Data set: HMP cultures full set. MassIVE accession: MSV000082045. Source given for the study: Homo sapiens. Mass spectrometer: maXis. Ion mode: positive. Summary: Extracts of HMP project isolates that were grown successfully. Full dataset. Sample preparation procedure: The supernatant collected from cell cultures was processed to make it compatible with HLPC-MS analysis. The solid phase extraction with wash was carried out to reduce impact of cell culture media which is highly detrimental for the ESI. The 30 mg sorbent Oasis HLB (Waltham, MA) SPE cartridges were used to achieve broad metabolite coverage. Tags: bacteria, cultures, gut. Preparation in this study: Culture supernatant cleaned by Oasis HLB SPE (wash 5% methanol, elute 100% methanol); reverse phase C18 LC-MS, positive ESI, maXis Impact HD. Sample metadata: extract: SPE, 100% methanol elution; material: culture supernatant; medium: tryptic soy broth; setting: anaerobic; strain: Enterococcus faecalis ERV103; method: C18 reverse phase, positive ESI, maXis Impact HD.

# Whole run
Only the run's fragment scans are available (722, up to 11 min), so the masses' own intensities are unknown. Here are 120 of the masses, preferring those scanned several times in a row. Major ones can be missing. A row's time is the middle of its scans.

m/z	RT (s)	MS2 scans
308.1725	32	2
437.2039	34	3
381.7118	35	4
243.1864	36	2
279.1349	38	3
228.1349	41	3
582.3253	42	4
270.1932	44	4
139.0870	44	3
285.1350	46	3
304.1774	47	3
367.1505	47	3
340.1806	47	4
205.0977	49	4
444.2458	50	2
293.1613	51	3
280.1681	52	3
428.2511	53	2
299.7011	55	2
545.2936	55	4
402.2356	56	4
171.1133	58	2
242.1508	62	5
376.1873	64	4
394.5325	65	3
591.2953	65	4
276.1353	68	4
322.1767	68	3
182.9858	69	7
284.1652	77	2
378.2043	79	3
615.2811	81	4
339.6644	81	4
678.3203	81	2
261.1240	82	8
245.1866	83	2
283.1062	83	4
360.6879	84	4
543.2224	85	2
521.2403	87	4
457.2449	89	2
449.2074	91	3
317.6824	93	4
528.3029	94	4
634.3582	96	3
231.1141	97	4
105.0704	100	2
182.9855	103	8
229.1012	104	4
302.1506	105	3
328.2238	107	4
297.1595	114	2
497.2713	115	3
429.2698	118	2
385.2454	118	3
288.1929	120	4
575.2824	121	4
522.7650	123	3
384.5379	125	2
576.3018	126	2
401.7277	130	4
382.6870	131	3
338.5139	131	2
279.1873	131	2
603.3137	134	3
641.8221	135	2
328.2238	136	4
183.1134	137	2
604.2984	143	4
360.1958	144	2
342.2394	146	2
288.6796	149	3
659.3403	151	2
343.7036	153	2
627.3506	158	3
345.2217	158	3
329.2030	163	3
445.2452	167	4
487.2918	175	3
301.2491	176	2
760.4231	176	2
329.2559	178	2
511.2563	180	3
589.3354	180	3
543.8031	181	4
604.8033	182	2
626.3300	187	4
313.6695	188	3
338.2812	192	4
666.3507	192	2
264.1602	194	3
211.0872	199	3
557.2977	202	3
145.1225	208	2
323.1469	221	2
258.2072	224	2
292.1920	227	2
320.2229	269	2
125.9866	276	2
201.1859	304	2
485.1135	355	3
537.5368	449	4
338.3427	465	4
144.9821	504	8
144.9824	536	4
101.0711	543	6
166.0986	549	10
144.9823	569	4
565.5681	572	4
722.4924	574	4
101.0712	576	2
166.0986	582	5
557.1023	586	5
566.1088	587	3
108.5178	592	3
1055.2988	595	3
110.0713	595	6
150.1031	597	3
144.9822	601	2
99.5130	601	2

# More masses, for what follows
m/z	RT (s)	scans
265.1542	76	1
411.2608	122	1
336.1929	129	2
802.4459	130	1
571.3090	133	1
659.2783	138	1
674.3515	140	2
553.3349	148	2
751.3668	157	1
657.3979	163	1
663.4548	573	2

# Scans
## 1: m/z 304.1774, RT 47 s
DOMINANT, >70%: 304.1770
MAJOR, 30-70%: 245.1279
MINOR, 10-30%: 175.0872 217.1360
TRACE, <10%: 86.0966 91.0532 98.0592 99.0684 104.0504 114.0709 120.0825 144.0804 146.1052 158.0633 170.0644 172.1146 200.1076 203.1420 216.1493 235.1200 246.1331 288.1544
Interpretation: Likely N=C(N)NCCCC1NC(=O)C(Cc2ccccc2)NC1=O or a close isomer (C15H21N5O2, [M+H]+).
Annotated peaks: 86.0966 C5H12N+ | 91.0532 C7H7+ | 98.0592 C5H8NO+ | 104.0504 C7H6N+ | 144.0804 C10H10N+ | 175.0872 C10H11N2O+ | 200.1076 C13H14NO+ | 216.1493 C13H18N3+ | 235.1200 C11H15N4O2+ | 245.1279 C14H17N2O2+ | 304.1770 C15H22N5O2+ precursor

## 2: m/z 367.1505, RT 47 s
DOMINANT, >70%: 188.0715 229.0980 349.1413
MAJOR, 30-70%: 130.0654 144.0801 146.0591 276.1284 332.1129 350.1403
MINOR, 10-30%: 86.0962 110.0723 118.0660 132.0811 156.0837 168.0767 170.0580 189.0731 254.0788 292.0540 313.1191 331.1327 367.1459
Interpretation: Likely 1-beta-D-Glucopyranosyl-L-tryptophan, NC(Cc1cn(C2OC(CO)C(O)C(O)C2O)c2ccccc12)C(=O)O or a close isomer (C17H22N2O7, [M+H]+).
Annotated peaks: 86.0962 C5H12N+ | 118.0660 C8H8N+ | 130.0654 C9H8N+ | 132.0811 C9H10N+ | 144.0801 C10H10N+ | 146.0591 C9H8NO+ | 168.0767 C9H12O3+• | 170.0580 C8H10O4+• | 188.0715 C11H10NO2+ | 229.0980 C13H13N2O2+ | 254.0788 C15H12NO3+ | 313.1191 C17H17N2O4+ | 332.1129 C17H18NO6+ | 367.1459 C17H23N2O7+ precursor

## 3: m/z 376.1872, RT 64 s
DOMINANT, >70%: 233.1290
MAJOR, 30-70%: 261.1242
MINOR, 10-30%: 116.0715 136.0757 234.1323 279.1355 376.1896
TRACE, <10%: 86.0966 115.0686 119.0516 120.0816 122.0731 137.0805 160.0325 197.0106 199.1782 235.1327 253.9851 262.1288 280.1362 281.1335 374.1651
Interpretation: Likely Pro-Tyr-Pro, O=C(NC(Cc1ccc(O)cc1)C(=O)N1CCCC1C(=O)O)C1CCCN1 or a close isomer (C19H25N3O5, [M+H]+).
Annotated peaks: 116.0715 C5H10NO2+ | 136.0757 C8H10NO+ | 233.1290 C13H17N2O2+ | 261.1242 C14H17N2O3+ | 279.1355 C17H17N3O+• | 376.1896 C19H26N3O5+ precursor

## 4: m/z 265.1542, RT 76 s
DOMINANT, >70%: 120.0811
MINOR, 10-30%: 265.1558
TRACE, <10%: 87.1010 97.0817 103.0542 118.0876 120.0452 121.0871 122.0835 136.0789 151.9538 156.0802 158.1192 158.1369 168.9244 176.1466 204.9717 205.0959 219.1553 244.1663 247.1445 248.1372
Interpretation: Likely Phenylalanylvaline, CC(C)C(NC(=O)C(N)Cc1ccccc1)C(=O)O or a close isomer (C14H20N2O3, [M+H]+). Class: Carboxylic acids and derivatives. A better scan would help confirm this.
Annotated peaks: 103.0542 C8H7+ | 120.0811 C8H10N+ | 205.0959 C11H13N2O2+ | 265.1558 C14H21N2O3+ precursor

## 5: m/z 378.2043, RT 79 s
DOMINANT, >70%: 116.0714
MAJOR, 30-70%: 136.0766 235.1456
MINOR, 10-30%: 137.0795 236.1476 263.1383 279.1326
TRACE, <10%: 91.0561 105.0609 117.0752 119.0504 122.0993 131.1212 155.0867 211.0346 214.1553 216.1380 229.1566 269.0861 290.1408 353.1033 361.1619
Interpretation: [M+H]+ of C19H27N3O5; a weak lead is Tyr-Val-Pro, CC(C)C(NC(=O)C(N)Cc1ccc(O)cc1)C(=O)N1CCCC1C(=O)O or something close to it.
Annotated peaks: 116.0714 C5H10NO2+ | 214.1553 C10H20N3O2+ | 235.1456 C18H19+ | 263.1383 C14H19N2O3+ | 279.1326 C14H19N2O4+

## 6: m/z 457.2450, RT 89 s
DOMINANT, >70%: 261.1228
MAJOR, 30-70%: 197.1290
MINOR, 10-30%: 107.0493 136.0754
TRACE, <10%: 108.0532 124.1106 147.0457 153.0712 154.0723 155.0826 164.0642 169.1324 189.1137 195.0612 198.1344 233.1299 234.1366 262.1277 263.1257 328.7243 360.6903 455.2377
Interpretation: [M+H]+ of C24H32N4O5; a weak lead is Mabetailiamide, CC(C)C1NC(=O)C2CCCN2C(=O)C(Cc2ccc(O)cc2)NC(=O)C2CCCN2C1=O or something close to it. Class: Carboxylic acids and derivatives.
Annotated peaks: 107.0493 C7H7O+ | 136.0754 C8H10NO+ | 197.1290 C10H17N2O2+ | 261.1228 C14H17N2O3+

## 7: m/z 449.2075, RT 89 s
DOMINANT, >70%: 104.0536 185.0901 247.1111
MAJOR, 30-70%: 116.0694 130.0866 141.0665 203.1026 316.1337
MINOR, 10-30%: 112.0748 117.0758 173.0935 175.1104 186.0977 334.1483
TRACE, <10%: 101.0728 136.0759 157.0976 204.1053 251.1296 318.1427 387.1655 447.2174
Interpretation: Likely CSCCC(NC(=O)C(NC(=O)C(N)C(C)O)C(C)O)C(=O)N1CCCC1C(=O)O or a close isomer (C18H32N4O7S, [M+H]+).
Annotated peaks: 104.0536 C4H10NS+ | 112.0748 C6H10NO+ | 116.0694 C5H10NO2+ | 130.0866 C6H12NO2+ | 136.0759 C8H10NO+ | 141.0665 C6H9N2O2+ | 157.0976 C7H13N2O2+ | 173.0935 C10H11N3+• | 175.1104 C12H15O+ | 185.0901 C8H13N2O3+ | 203.1026 C8H15N2O4+ | 247.1111 C10H19N2O3S+ | 318.1427 C16H20N3O4+ | 334.1483 C12H22N4O7+•

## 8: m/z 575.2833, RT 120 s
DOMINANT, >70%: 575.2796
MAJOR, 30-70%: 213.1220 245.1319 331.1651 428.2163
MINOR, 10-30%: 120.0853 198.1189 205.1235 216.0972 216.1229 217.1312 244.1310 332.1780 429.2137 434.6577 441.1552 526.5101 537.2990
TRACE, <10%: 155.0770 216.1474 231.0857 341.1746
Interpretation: [M+H]+ of C27H38N6O8; a weak lead is NC(=O)CCC(NC(=O)C1CCCN1C(=O)C1CCCN1C(=O)C(N)Cc1ccccc1)C(=O)NC(CO)C(=O)O or something close to it. A better scan would help confirm this.
Annotated peaks: 213.1220 C10H17N2O3+ | 216.0972 C8H14N3O4+ | 216.1474 C13H18N3+ | 245.1319 C19H17+ | 331.1651 C18H23N2O4+ | 332.1780 C9H26N5O8+ | 428.2163 C23H30N3O5+ | 429.2137 C22H29N4O5+ | 575.2796 C27H39N6O8+ precursor

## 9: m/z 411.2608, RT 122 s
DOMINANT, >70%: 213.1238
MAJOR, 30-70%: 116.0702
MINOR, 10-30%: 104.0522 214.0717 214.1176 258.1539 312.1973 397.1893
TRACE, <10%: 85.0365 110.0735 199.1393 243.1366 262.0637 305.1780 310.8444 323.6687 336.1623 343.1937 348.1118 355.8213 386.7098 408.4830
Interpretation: [M+H]+ of C20H34N4O5; a weak lead is CC(C)C(N)C(=O)NC(C(=O)N1CCCC1C(=O)N1CCCC1C(=O)O)C(C)C or something close to it. A better scan would help confirm this.
Annotated peaks: 116.0702 C5H10NO2+ | 213.1238 C10H17N2O3+ | 214.0717 C9H12NO5+ | 214.1176 C9H16N3O3+

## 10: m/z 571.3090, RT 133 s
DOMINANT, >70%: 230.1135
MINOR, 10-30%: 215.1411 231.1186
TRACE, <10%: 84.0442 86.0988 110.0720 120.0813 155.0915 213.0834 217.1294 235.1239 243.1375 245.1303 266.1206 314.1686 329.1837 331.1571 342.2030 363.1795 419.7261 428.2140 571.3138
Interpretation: [M+H]+ of C25H42N6O9; a weak lead is CCC(C)C(NC(=O)C(N)CCC(=O)O)C(=O)NC(C(=O)N1CCCC1C(=O)NC(CC(N)=O)C(=O)O)C(C)C or something close to it.
Annotated peaks: 120.0813 C8H10N+ | 155.0915 C6H11N4O+ | 213.0834 C4H13N4O6+ | 217.1294 C8H17N4O3+ | 230.1135 C9H16N3O4+ | 235.1239 C16H15N2+ | 243.1375 C16H19O2+ | 245.1303 C19H17+ | 331.1571 C8H23N6O8+
Candidates for C25H42N6O9 [M+H]+, with the chance of each: 13% CCC(C)C(NC(=O)C(N)CCC(=O)O)C(=O)NC(C(=O)N1CCCC1C(=O)NC(CC(N)=O)C(=O)O)C(C)C | 87% something else

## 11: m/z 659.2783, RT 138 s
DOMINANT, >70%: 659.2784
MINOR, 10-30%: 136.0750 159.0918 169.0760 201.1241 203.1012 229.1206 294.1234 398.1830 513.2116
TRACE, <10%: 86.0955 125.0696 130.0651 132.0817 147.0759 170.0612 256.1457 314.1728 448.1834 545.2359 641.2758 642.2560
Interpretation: Likely NC(=O)CCC(NC(=O)C(CC(=O)O)NC(=O)C(Cc1c[nH]c2ccccc12)NC(=O)C1CCCN1C(=O)C(N)CC(N)=O)C(=O)O or a close isomer (C29H38N8O10, [M+H]+).
Annotated peaks: 86.0955 C5H12N+ | 130.0651 C9H8N+ | 136.0750 C8H10NO+ | 147.0759 C5H11N2O3+ | 159.0918 C10H11N2+ | 169.0760 C11H9N2+ | 201.1241 C9H17N2O3+ | 203.1012 C8H15N2O4+ | 294.1234 C17H16N3O2+ | 545.2359 C25H33N6O8+ | 659.2784 C29H39N8O10+ precursor

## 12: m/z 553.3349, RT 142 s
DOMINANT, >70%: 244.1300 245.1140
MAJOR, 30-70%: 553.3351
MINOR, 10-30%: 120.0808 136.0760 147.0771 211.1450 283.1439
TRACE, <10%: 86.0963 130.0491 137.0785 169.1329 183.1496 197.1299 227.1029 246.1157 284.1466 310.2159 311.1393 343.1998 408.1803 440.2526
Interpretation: [M+H]+ of C26H44N6O7; a weak lead is CC(C)CC(N)C(=O)N1CCCC1C(=O)NC(C(=O)N1CCCC1C(=O)NC(CCC(N)=O)C(=O)O)C(C)C or something close to it.
Annotated peaks: 120.0808 C8H10N+ | 130.0491 C5H8NO3+ | 136.0760 C8H10NO+ | 147.0771 C5H11N2O3+ | 183.1496 C10H19N2O+ | 211.1450 C11H19N2O2+ | 283.1439 C17H19N2O2+ | 310.2159 C21H28NO+ | 343.1998 C20H27N2O3+ | 553.3351 C26H45N6O7+ precursor

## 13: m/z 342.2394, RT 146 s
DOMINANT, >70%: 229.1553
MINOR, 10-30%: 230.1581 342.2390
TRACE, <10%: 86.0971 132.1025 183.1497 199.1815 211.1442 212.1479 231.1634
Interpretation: Level 2: diprotin A | C17H31N3O4 | [M+H]+ | CCC(C)C(N)C(=O)N1CCCC1C(=O)NC(C(=O)O)C(C)CC Regioisomers cannot be ruled out by MS2.
Annotated peaks: 86.0971 C5H12N+ | 132.1025 C6H14NO2+ | 183.1497 C10H19N2O+ | 211.1442 C11H19N2O2+ | 229.1553 C11H21N2O3+ | 342.2390 C17H32N3O4+ precursor

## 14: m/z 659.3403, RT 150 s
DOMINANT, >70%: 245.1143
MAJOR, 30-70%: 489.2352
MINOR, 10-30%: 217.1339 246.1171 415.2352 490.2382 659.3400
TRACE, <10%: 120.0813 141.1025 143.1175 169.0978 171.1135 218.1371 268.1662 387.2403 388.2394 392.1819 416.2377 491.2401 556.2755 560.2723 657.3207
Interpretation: Likely CC(NC(=O)C(N)C(C)C)C(=O)N1CCCC1C(=O)NC(Cc1ccccc1)C(=O)N1CCCC1C(=O)NC(CCC(=O)O)C(=O)O or a close isomer (C32H46N6O9, [M+H]+).
Annotated peaks: 120.0813 C8H10N+ | 171.1135 C8H15N2O2+ | 217.1339 C13H17N2O+ | 659.3400 C32H47N6O9+ precursor

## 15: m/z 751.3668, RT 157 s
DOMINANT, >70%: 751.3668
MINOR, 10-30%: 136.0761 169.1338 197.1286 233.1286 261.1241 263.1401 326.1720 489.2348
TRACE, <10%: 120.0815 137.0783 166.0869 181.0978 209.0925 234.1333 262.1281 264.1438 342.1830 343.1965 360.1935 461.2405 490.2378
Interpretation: Likely CC(C)C(NC(=O)C1CCCN1C(=O)C(N)Cc1ccc(O)cc1)C(=O)NC(CCC(=O)O)C(=O)N1CCCC1C(=O)NC(Cc1ccccc1)C(=O)O or a close isomer (C38H50N6O10, [M+H]+).
Annotated peaks: 120.0815 C8H10N+ | 136.0761 C8H10NO+ | 166.0869 C9H12NO2+ | 169.1338 C9H17N2O+ | 181.0978 C9H13N2O2+ | 197.1286 C10H17N2O2+ | 209.0925 C10H13N2O3+ | 233.1286 C13H17N2O2+ | 261.1241 C14H17N2O3+ | 342.1830 C24H24NO+ | 751.3668 C38H51N6O10+ precursor

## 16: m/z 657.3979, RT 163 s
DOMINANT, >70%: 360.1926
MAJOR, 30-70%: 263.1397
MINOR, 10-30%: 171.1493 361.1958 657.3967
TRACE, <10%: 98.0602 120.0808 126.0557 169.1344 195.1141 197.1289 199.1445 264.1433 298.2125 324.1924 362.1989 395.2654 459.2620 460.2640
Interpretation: Likely CC(C)C(N)C(=O)NC(C(=O)NC(C(=O)N1CCCC1C(=O)N1CCCC1C(=O)NC(Cc1ccccc1)C(=O)O)C(C)C)C(C)C or a close isomer (C34H52N6O7, [M+H]+).
Annotated peaks: 171.1493 C9H19N2O+ | 199.1445 C10H19N2O2+ | 263.1397 C14H19N2O3+ | 459.2620 C24H35N4O5+ | 657.3967 C34H53N6O7+ precursor

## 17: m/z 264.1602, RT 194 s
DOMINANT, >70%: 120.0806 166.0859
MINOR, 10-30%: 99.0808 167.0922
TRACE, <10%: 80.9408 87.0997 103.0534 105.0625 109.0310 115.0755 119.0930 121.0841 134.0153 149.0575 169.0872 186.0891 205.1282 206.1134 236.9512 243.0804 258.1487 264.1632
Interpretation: Level 2: Phe-C6:0 | C15H21NO3 | [M+H]+ | CCCCCC(=O)NC(Cc1ccccc1)C(=O)O.
Annotated peaks: 99.0808 C6H11O+ (*C(=O)CCCCC) | 103.0534 C8H7+ | 120.0806 C8H10N+ phenylalanine immonium | 166.0859 C9H12NO2+ (*NC(Cc1ccccc1)C(=O)O)

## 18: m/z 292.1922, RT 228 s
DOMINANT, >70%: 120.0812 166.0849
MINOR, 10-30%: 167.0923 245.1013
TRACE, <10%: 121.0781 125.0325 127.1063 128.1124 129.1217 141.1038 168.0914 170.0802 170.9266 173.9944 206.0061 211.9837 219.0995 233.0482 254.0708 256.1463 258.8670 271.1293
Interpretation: Likely Phe-C8:0, CCCCCCCC(=O)NC(Cc1ccccc1)C(=O)O or a close isomer (C17H25NO3, [M+H]+).
Annotated peaks: 120.0812 C8H10N+ | 166.0849 C9H12NO2+ | 170.0802 C8H12NO3+ | 219.0995 C13H15O3+
Candidates for C17H25NO3 [M+H]+, with the chance of each: 43% Phe-C8:0, CCCCCCCC(=O)NC(Cc1ccccc1)C(=O)O | 57% something else

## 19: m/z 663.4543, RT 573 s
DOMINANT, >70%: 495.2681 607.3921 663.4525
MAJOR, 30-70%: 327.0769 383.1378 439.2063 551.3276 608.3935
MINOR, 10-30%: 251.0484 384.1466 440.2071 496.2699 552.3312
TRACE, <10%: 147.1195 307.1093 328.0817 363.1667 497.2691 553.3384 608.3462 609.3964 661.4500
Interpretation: Putatively Tris(2,4-di-tert-butylphenyl)phosphate (C42H63O4P, [M+H]+): CC(C)(C)c1ccc(OP(=O)(Oc2ccc(C(C)(C)C)cc2C(C)(C)C)Oc2ccc(C(C)(C)C)cc2C(C)(C)C)c(C(C)(C)C)c1 Isomers are not excluded.
Annotated peaks: 383.1378 C22H24O4P+ | 384.1466 C22H25O4P+• | 495.2681 C30H40O4P+ | 551.3276 C34H48O4P+ | 553.3384 C34H50O4P+ | 607.3921 C38H56O4P+

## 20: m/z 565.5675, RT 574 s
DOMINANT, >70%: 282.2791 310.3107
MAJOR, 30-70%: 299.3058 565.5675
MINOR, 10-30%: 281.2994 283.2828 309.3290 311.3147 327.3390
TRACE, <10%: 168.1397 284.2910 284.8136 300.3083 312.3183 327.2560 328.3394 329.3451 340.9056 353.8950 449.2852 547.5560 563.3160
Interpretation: Likely N-[2-(hexadecanoylamino)ethyl]octadecanamide, CCCCCCCCCCCCCCCCCC(=O)NCCNC(=O)CCCCCCCCCCCCCCC or a close isomer (C36H72N2O2, [M+H]+). A better scan would help confirm this.
Annotated peaks: 282.2791 C18H36NO+ | 299.3058 C18H39N2O+ | 310.3107 C20H40NO+ | 565.5675 C36H73N2O2+ precursor

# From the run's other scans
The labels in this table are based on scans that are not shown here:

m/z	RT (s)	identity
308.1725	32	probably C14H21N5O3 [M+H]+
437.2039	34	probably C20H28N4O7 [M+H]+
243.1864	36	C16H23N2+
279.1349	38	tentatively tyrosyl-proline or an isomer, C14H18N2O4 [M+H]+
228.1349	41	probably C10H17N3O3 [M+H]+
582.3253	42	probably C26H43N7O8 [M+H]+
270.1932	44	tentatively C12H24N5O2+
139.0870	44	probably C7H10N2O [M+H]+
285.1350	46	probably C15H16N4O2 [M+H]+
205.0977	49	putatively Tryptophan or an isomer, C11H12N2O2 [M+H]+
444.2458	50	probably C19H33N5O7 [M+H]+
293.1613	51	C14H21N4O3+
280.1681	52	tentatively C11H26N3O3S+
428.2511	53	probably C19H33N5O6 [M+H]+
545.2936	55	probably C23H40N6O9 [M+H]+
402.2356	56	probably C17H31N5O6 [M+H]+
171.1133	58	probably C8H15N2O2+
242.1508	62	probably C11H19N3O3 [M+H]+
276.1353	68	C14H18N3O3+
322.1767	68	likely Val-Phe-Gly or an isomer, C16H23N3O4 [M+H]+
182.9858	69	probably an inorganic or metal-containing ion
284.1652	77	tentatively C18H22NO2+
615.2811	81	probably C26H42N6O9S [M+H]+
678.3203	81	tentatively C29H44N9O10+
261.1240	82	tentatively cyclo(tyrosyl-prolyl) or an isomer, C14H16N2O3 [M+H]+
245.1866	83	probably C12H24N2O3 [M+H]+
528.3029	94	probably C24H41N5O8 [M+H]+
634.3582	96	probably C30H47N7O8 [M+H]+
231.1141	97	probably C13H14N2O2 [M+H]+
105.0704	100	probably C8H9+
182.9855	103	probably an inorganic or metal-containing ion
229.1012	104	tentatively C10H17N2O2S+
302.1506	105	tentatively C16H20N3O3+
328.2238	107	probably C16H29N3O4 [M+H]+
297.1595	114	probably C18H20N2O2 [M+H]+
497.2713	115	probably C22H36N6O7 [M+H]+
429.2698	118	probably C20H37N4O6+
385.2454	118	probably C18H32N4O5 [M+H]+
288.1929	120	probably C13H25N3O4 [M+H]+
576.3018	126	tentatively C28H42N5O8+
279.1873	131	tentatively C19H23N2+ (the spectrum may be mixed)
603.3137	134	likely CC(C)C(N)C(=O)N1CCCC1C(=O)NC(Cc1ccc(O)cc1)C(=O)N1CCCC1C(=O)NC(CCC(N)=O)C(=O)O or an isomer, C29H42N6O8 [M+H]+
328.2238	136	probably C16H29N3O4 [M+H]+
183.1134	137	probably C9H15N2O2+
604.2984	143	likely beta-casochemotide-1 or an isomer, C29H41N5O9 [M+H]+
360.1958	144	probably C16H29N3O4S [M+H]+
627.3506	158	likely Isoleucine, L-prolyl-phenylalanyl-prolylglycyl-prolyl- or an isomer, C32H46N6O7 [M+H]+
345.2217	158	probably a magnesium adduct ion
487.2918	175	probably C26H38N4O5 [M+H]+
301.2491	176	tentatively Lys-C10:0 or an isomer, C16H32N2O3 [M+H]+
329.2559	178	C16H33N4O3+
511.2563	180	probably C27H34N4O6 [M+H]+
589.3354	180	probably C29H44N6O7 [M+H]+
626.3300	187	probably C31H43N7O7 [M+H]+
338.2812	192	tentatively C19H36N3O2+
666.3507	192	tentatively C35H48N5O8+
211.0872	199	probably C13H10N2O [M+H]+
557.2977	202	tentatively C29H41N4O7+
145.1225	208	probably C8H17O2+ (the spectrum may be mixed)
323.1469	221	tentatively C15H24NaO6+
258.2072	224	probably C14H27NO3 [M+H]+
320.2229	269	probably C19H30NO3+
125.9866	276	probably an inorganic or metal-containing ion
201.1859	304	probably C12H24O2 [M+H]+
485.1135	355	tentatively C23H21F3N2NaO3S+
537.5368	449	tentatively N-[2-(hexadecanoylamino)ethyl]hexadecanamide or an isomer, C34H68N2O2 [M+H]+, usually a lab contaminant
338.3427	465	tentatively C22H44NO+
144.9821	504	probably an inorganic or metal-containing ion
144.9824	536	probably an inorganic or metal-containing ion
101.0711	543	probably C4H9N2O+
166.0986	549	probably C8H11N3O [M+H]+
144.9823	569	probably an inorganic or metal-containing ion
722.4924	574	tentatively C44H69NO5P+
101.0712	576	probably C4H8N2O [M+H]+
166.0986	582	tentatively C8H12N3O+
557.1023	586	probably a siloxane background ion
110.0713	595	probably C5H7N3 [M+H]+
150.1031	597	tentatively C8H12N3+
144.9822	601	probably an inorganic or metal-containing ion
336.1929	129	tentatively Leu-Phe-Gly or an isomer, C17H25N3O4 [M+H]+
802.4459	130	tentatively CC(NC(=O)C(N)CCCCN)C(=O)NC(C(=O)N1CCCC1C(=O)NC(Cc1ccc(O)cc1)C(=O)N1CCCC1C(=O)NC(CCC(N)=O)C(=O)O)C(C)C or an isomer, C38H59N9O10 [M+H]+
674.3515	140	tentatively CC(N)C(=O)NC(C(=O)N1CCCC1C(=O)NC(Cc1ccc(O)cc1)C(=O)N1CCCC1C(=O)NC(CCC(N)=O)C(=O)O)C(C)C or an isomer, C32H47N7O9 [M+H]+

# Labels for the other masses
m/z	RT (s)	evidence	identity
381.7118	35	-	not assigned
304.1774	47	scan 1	likely N=C(N)NCCCC1NC(=O)C(Cc2ccccc2)NC1=O or an isomer, C15H21N5O2 [M+H]+
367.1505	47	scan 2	likely 1-beta-D-Glucopyranosyl-L-tryptophan or an isomer, C17H22N2O7 [M+H]+
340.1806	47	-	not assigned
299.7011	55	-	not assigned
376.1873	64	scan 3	likely Pro-Tyr-Pro or an isomer, C19H25N3O5 [M+H]+
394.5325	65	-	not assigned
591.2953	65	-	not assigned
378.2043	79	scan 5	tentatively Tyr-Val-Pro or an isomer, C19H27N3O5 [M+H]+
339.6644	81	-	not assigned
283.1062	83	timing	probably [M+Na]+ of the molecule that gives 261.1240 (tentatively cyclo(tyrosyl-prolyl) or an isomer)
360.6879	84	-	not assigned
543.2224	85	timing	probably [2M+Na]+ of the molecule that gives 261.1240 (tentatively cyclo(tyrosyl-prolyl) or an isomer)
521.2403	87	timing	probably [2M+H]+ of the molecule that gives 261.1240 (tentatively cyclo(tyrosyl-prolyl) or an isomer)
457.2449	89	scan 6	tentatively Mabetailiamide or an isomer, C24H32N4O5 [M+H]+
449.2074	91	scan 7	likely CSCCC(NC(=O)C(NC(=O)C(N)C(C)O)C(C)O)C(=O)N1CCCC1C(=O)O or an isomer, C18H32N4O7S [M+H]+
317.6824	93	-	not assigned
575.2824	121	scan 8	tentatively NC(=O)CCC(NC(=O)C1CCCN1C(=O)C1CCCN1C(=O)C(N)Cc1ccccc1)C(=O)NC(CO)C(=O)O or an isomer, C27H38N6O8 [M+H]+
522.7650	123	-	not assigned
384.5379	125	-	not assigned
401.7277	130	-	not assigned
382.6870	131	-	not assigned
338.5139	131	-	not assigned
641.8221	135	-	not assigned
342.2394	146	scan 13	putatively diprotin A or an isomer, C17H31N3O4 [M+H]+
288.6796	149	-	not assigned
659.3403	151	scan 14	likely CC(NC(=O)C(N)C(C)C)C(=O)N1CCCC1C(=O)NC(Cc1ccccc1)C(=O)N1CCCC1C(=O)NC(CCC(=O)O)C(=O)O or an isomer, C32H46N6O9 [M+H]+
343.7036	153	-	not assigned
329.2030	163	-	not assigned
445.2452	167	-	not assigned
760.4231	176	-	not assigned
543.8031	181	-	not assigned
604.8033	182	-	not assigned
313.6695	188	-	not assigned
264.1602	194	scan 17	putatively Phe-C6:0, C15H21NO3 [M+H]+
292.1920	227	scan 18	likely Phe-C8:0 or an isomer, C17H25NO3 [M+H]+
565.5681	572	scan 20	likely N-[2-(hexadecanoylamino)ethyl]octadecanamide or an isomer, C36H72N2O2 [M+H]+, usually a lab contaminant
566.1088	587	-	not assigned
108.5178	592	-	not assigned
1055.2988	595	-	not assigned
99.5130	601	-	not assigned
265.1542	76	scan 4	likely Phenylalanylvaline or an isomer, C14H20N2O3 [M+H]+
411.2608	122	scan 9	tentatively CC(C)C(N)C(=O)NC(C(=O)N1CCCC1C(=O)N1CCCC1C(=O)O)C(C)C or an isomer, C20H34N4O5 [M+H]+
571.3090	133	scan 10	tentatively CCC(C)C(NC(=O)C(N)CCC(=O)O)C(=O)NC(C(=O)N1CCCC1C(=O)NC(CC(N)=O)C(=O)O)C(C)C or an isomer, C25H42N6O9 [M+H]+
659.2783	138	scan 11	likely NC(=O)CCC(NC(=O)C(CC(=O)O)NC(=O)C(Cc1c[nH]c2ccccc12)NC(=O)C1CCCN1C(=O)C(N)CC(N)=O)C(=O)O or an isomer, C29H38N8O10 [M+H]+
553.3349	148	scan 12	tentatively CC(C)CC(N)C(=O)N1CCCC1C(=O)NC(C(=O)N1CCCC1C(=O)NC(CCC(N)=O)C(=O)O)C(C)C or an isomer, C26H44N6O7 [M+H]+
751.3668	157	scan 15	likely CC(C)C(NC(=O)C1CCCN1C(=O)C(N)Cc1ccc(O)cc1)C(=O)NC(CCC(=O)O)C(=O)N1CCCC1C(=O)NC(Cc1ccccc1)C(=O)O or an isomer, C38H50N6O10 [M+H]+
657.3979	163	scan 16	likely CC(C)C(N)C(=O)NC(C(=O)NC(C(=O)N1CCCC1C(=O)N1CCCC1C(=O)NC(Cc1ccccc1)C(=O)O)C(C)C)C(C)C or an isomer, C34H52N6O7 [M+H]+
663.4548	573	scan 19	putatively Tris(2,4-di-tert-butylphenyl)phosphate, C42H63O4P [M+H]+, usually a lab contaminant

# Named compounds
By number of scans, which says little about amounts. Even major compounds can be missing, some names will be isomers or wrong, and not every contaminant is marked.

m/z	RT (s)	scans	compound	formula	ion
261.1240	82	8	tentatively cyclo(tyrosyl-prolyl) or an isomer	C14H16N2O3	[M+H]+
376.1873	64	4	likely Pro-Tyr-Pro or an isomer	C19H25N3O5	[M+H]+
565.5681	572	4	likely N-[2-(hexadecanoylamino)ethyl]octadecanamide or an isomer, usually a lab contaminant	C36H72N2O2	[M+H]+
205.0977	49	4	putatively Tryptophan or an isomer	C11H12N2O2	[M+H]+
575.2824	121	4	tentatively NC(=O)CCC(NC(=O)C1CCCN1C(=O)C1CCCN1C(=O)C(N)Cc1ccccc1)C(=O)NC(CO)C(=O)O or an isomer	C27H38N6O8	[M+H]+
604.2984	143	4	likely beta-casochemotide-1 or an isomer	C29H41N5O9	[M+H]+
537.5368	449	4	tentatively N-[2-(hexadecanoylamino)ethyl]hexadecanamide or an isomer, usually a lab contaminant	C34H68N2O2	[M+H]+
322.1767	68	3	likely Val-Phe-Gly or an isomer	C16H23N3O4	[M+H]+
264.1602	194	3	putatively Phe-C6:0	C15H21NO3	[M+H]+
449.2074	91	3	likely CSCCC(NC(=O)C(NC(=O)C(N)C(C)O)C(C)O)C(=O)N1CCCC1C(=O)O or an isomer	C18H32N4O7S	[M+H]+
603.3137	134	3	likely CC(C)C(N)C(=O)N1CCCC1C(=O)NC(Cc1ccc(O)cc1)C(=O)N1CCCC1C(=O)NC(CCC(N)=O)C(=O)O or an isomer	C29H42N6O8	[M+H]+
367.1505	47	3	likely 1-beta-D-Glucopyranosyl-L-tryptophan or an isomer	C17H22N2O7	[M+H]+
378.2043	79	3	tentatively Tyr-Val-Pro or an isomer	C19H27N3O5	[M+H]+
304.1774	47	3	likely N=C(N)NCCCC1NC(=O)C(Cc2ccccc2)NC1=O or an isomer	C15H21N5O2	[M+H]+
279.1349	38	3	tentatively tyrosyl-proline or an isomer	C14H18N2O4	[M+H]+
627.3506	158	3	likely Isoleucine, L-prolyl-phenylalanyl-prolylglycyl-prolyl- or an isomer	C32H46N6O7	[M+H]+
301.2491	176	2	tentatively Lys-C10:0 or an isomer	C16H32N2O3	[M+H]+
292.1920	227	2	likely Phe-C8:0 or an isomer	C17H25NO3	[M+H]+
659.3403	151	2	likely CC(NC(=O)C(N)C(C)C)C(=O)N1CCCC1C(=O)NC(Cc1ccccc1)C(=O)N1CCCC1C(=O)NC(CCC(=O)O)C(=O)O or an isomer	C32H46N6O9	[M+H]+
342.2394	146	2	putatively diprotin A or an isomer	C17H31N3O4	[M+H]+
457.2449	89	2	tentatively Mabetailiamide or an isomer	C24H32N4O5	[M+H]+
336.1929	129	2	tentatively Leu-Phe-Gly or an isomer	C17H25N3O4	[M+H]+
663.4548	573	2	putatively Tris(2,4-di-tert-butylphenyl)phosphate, usually a lab contaminant	C42H63O4P	[M+H]+
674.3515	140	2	tentatively CC(N)C(=O)NC(C(=O)N1CCCC1C(=O)NC(Cc1ccc(O)cc1)C(=O)N1CCCC1C(=O)NC(CCC(N)=O)C(=O)O)C(C)C or an isomer	C32H47N7O9	[M+H]+
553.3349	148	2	tentatively CC(C)CC(N)C(=O)N1CCCC1C(=O)NC(C(=O)N1CCCC1C(=O)NC(CCC(N)=O)C(=O)O)C(C)C or an isomer	C26H44N6O7	[M+H]+
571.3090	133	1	tentatively CCC(C)C(NC(=O)C(N)CCC(=O)O)C(=O)NC(C(=O)N1CCCC1C(=O)NC(CC(N)=O)C(=O)O)C(C)C or an isomer	C25H42N6O9	[M+H]+
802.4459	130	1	tentatively CC(NC(=O)C(N)CCCCN)C(=O)NC(C(=O)N1CCCC1C(=O)NC(Cc1ccc(O)cc1)C(=O)N1CCCC1C(=O)NC(CCC(N)=O)C(=O)O)C(C)C or an isomer	C38H59N9O10	[M+H]+
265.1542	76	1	likely Phenylalanylvaline or an isomer	C14H20N2O3	[M+H]+
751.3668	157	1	likely CC(C)C(NC(=O)C1CCCN1C(=O)C(N)Cc1ccc(O)cc1)C(=O)NC(CCC(=O)O)C(=O)N1CCCC1C(=O)NC(Cc1ccccc1)C(=O)O or an isomer	C38H50N6O10	[M+H]+
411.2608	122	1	tentatively CC(C)C(N)C(=O)NC(C(=O)N1CCCC1C(=O)N1CCCC1C(=O)O)C(C)C or an isomer	C20H34N4O5	[M+H]+
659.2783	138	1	likely NC(=O)CCC(NC(=O)C(CC(=O)O)NC(=O)C(Cc1c[nH]c2ccccc12)NC(=O)C1CCCN1C(=O)C(N)CC(N)=O)C(=O)O or an isomer	C29H38N8O10	[M+H]+
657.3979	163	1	likely CC(C)C(N)C(=O)NC(C(=O)NC(C(=O)N1CCCC1C(=O)N1CCCC1C(=O)NC(Cc1ccccc1)C(=O)O)C(C)C)C(C)C or an isomer	C34H52N6O7	[M+H]+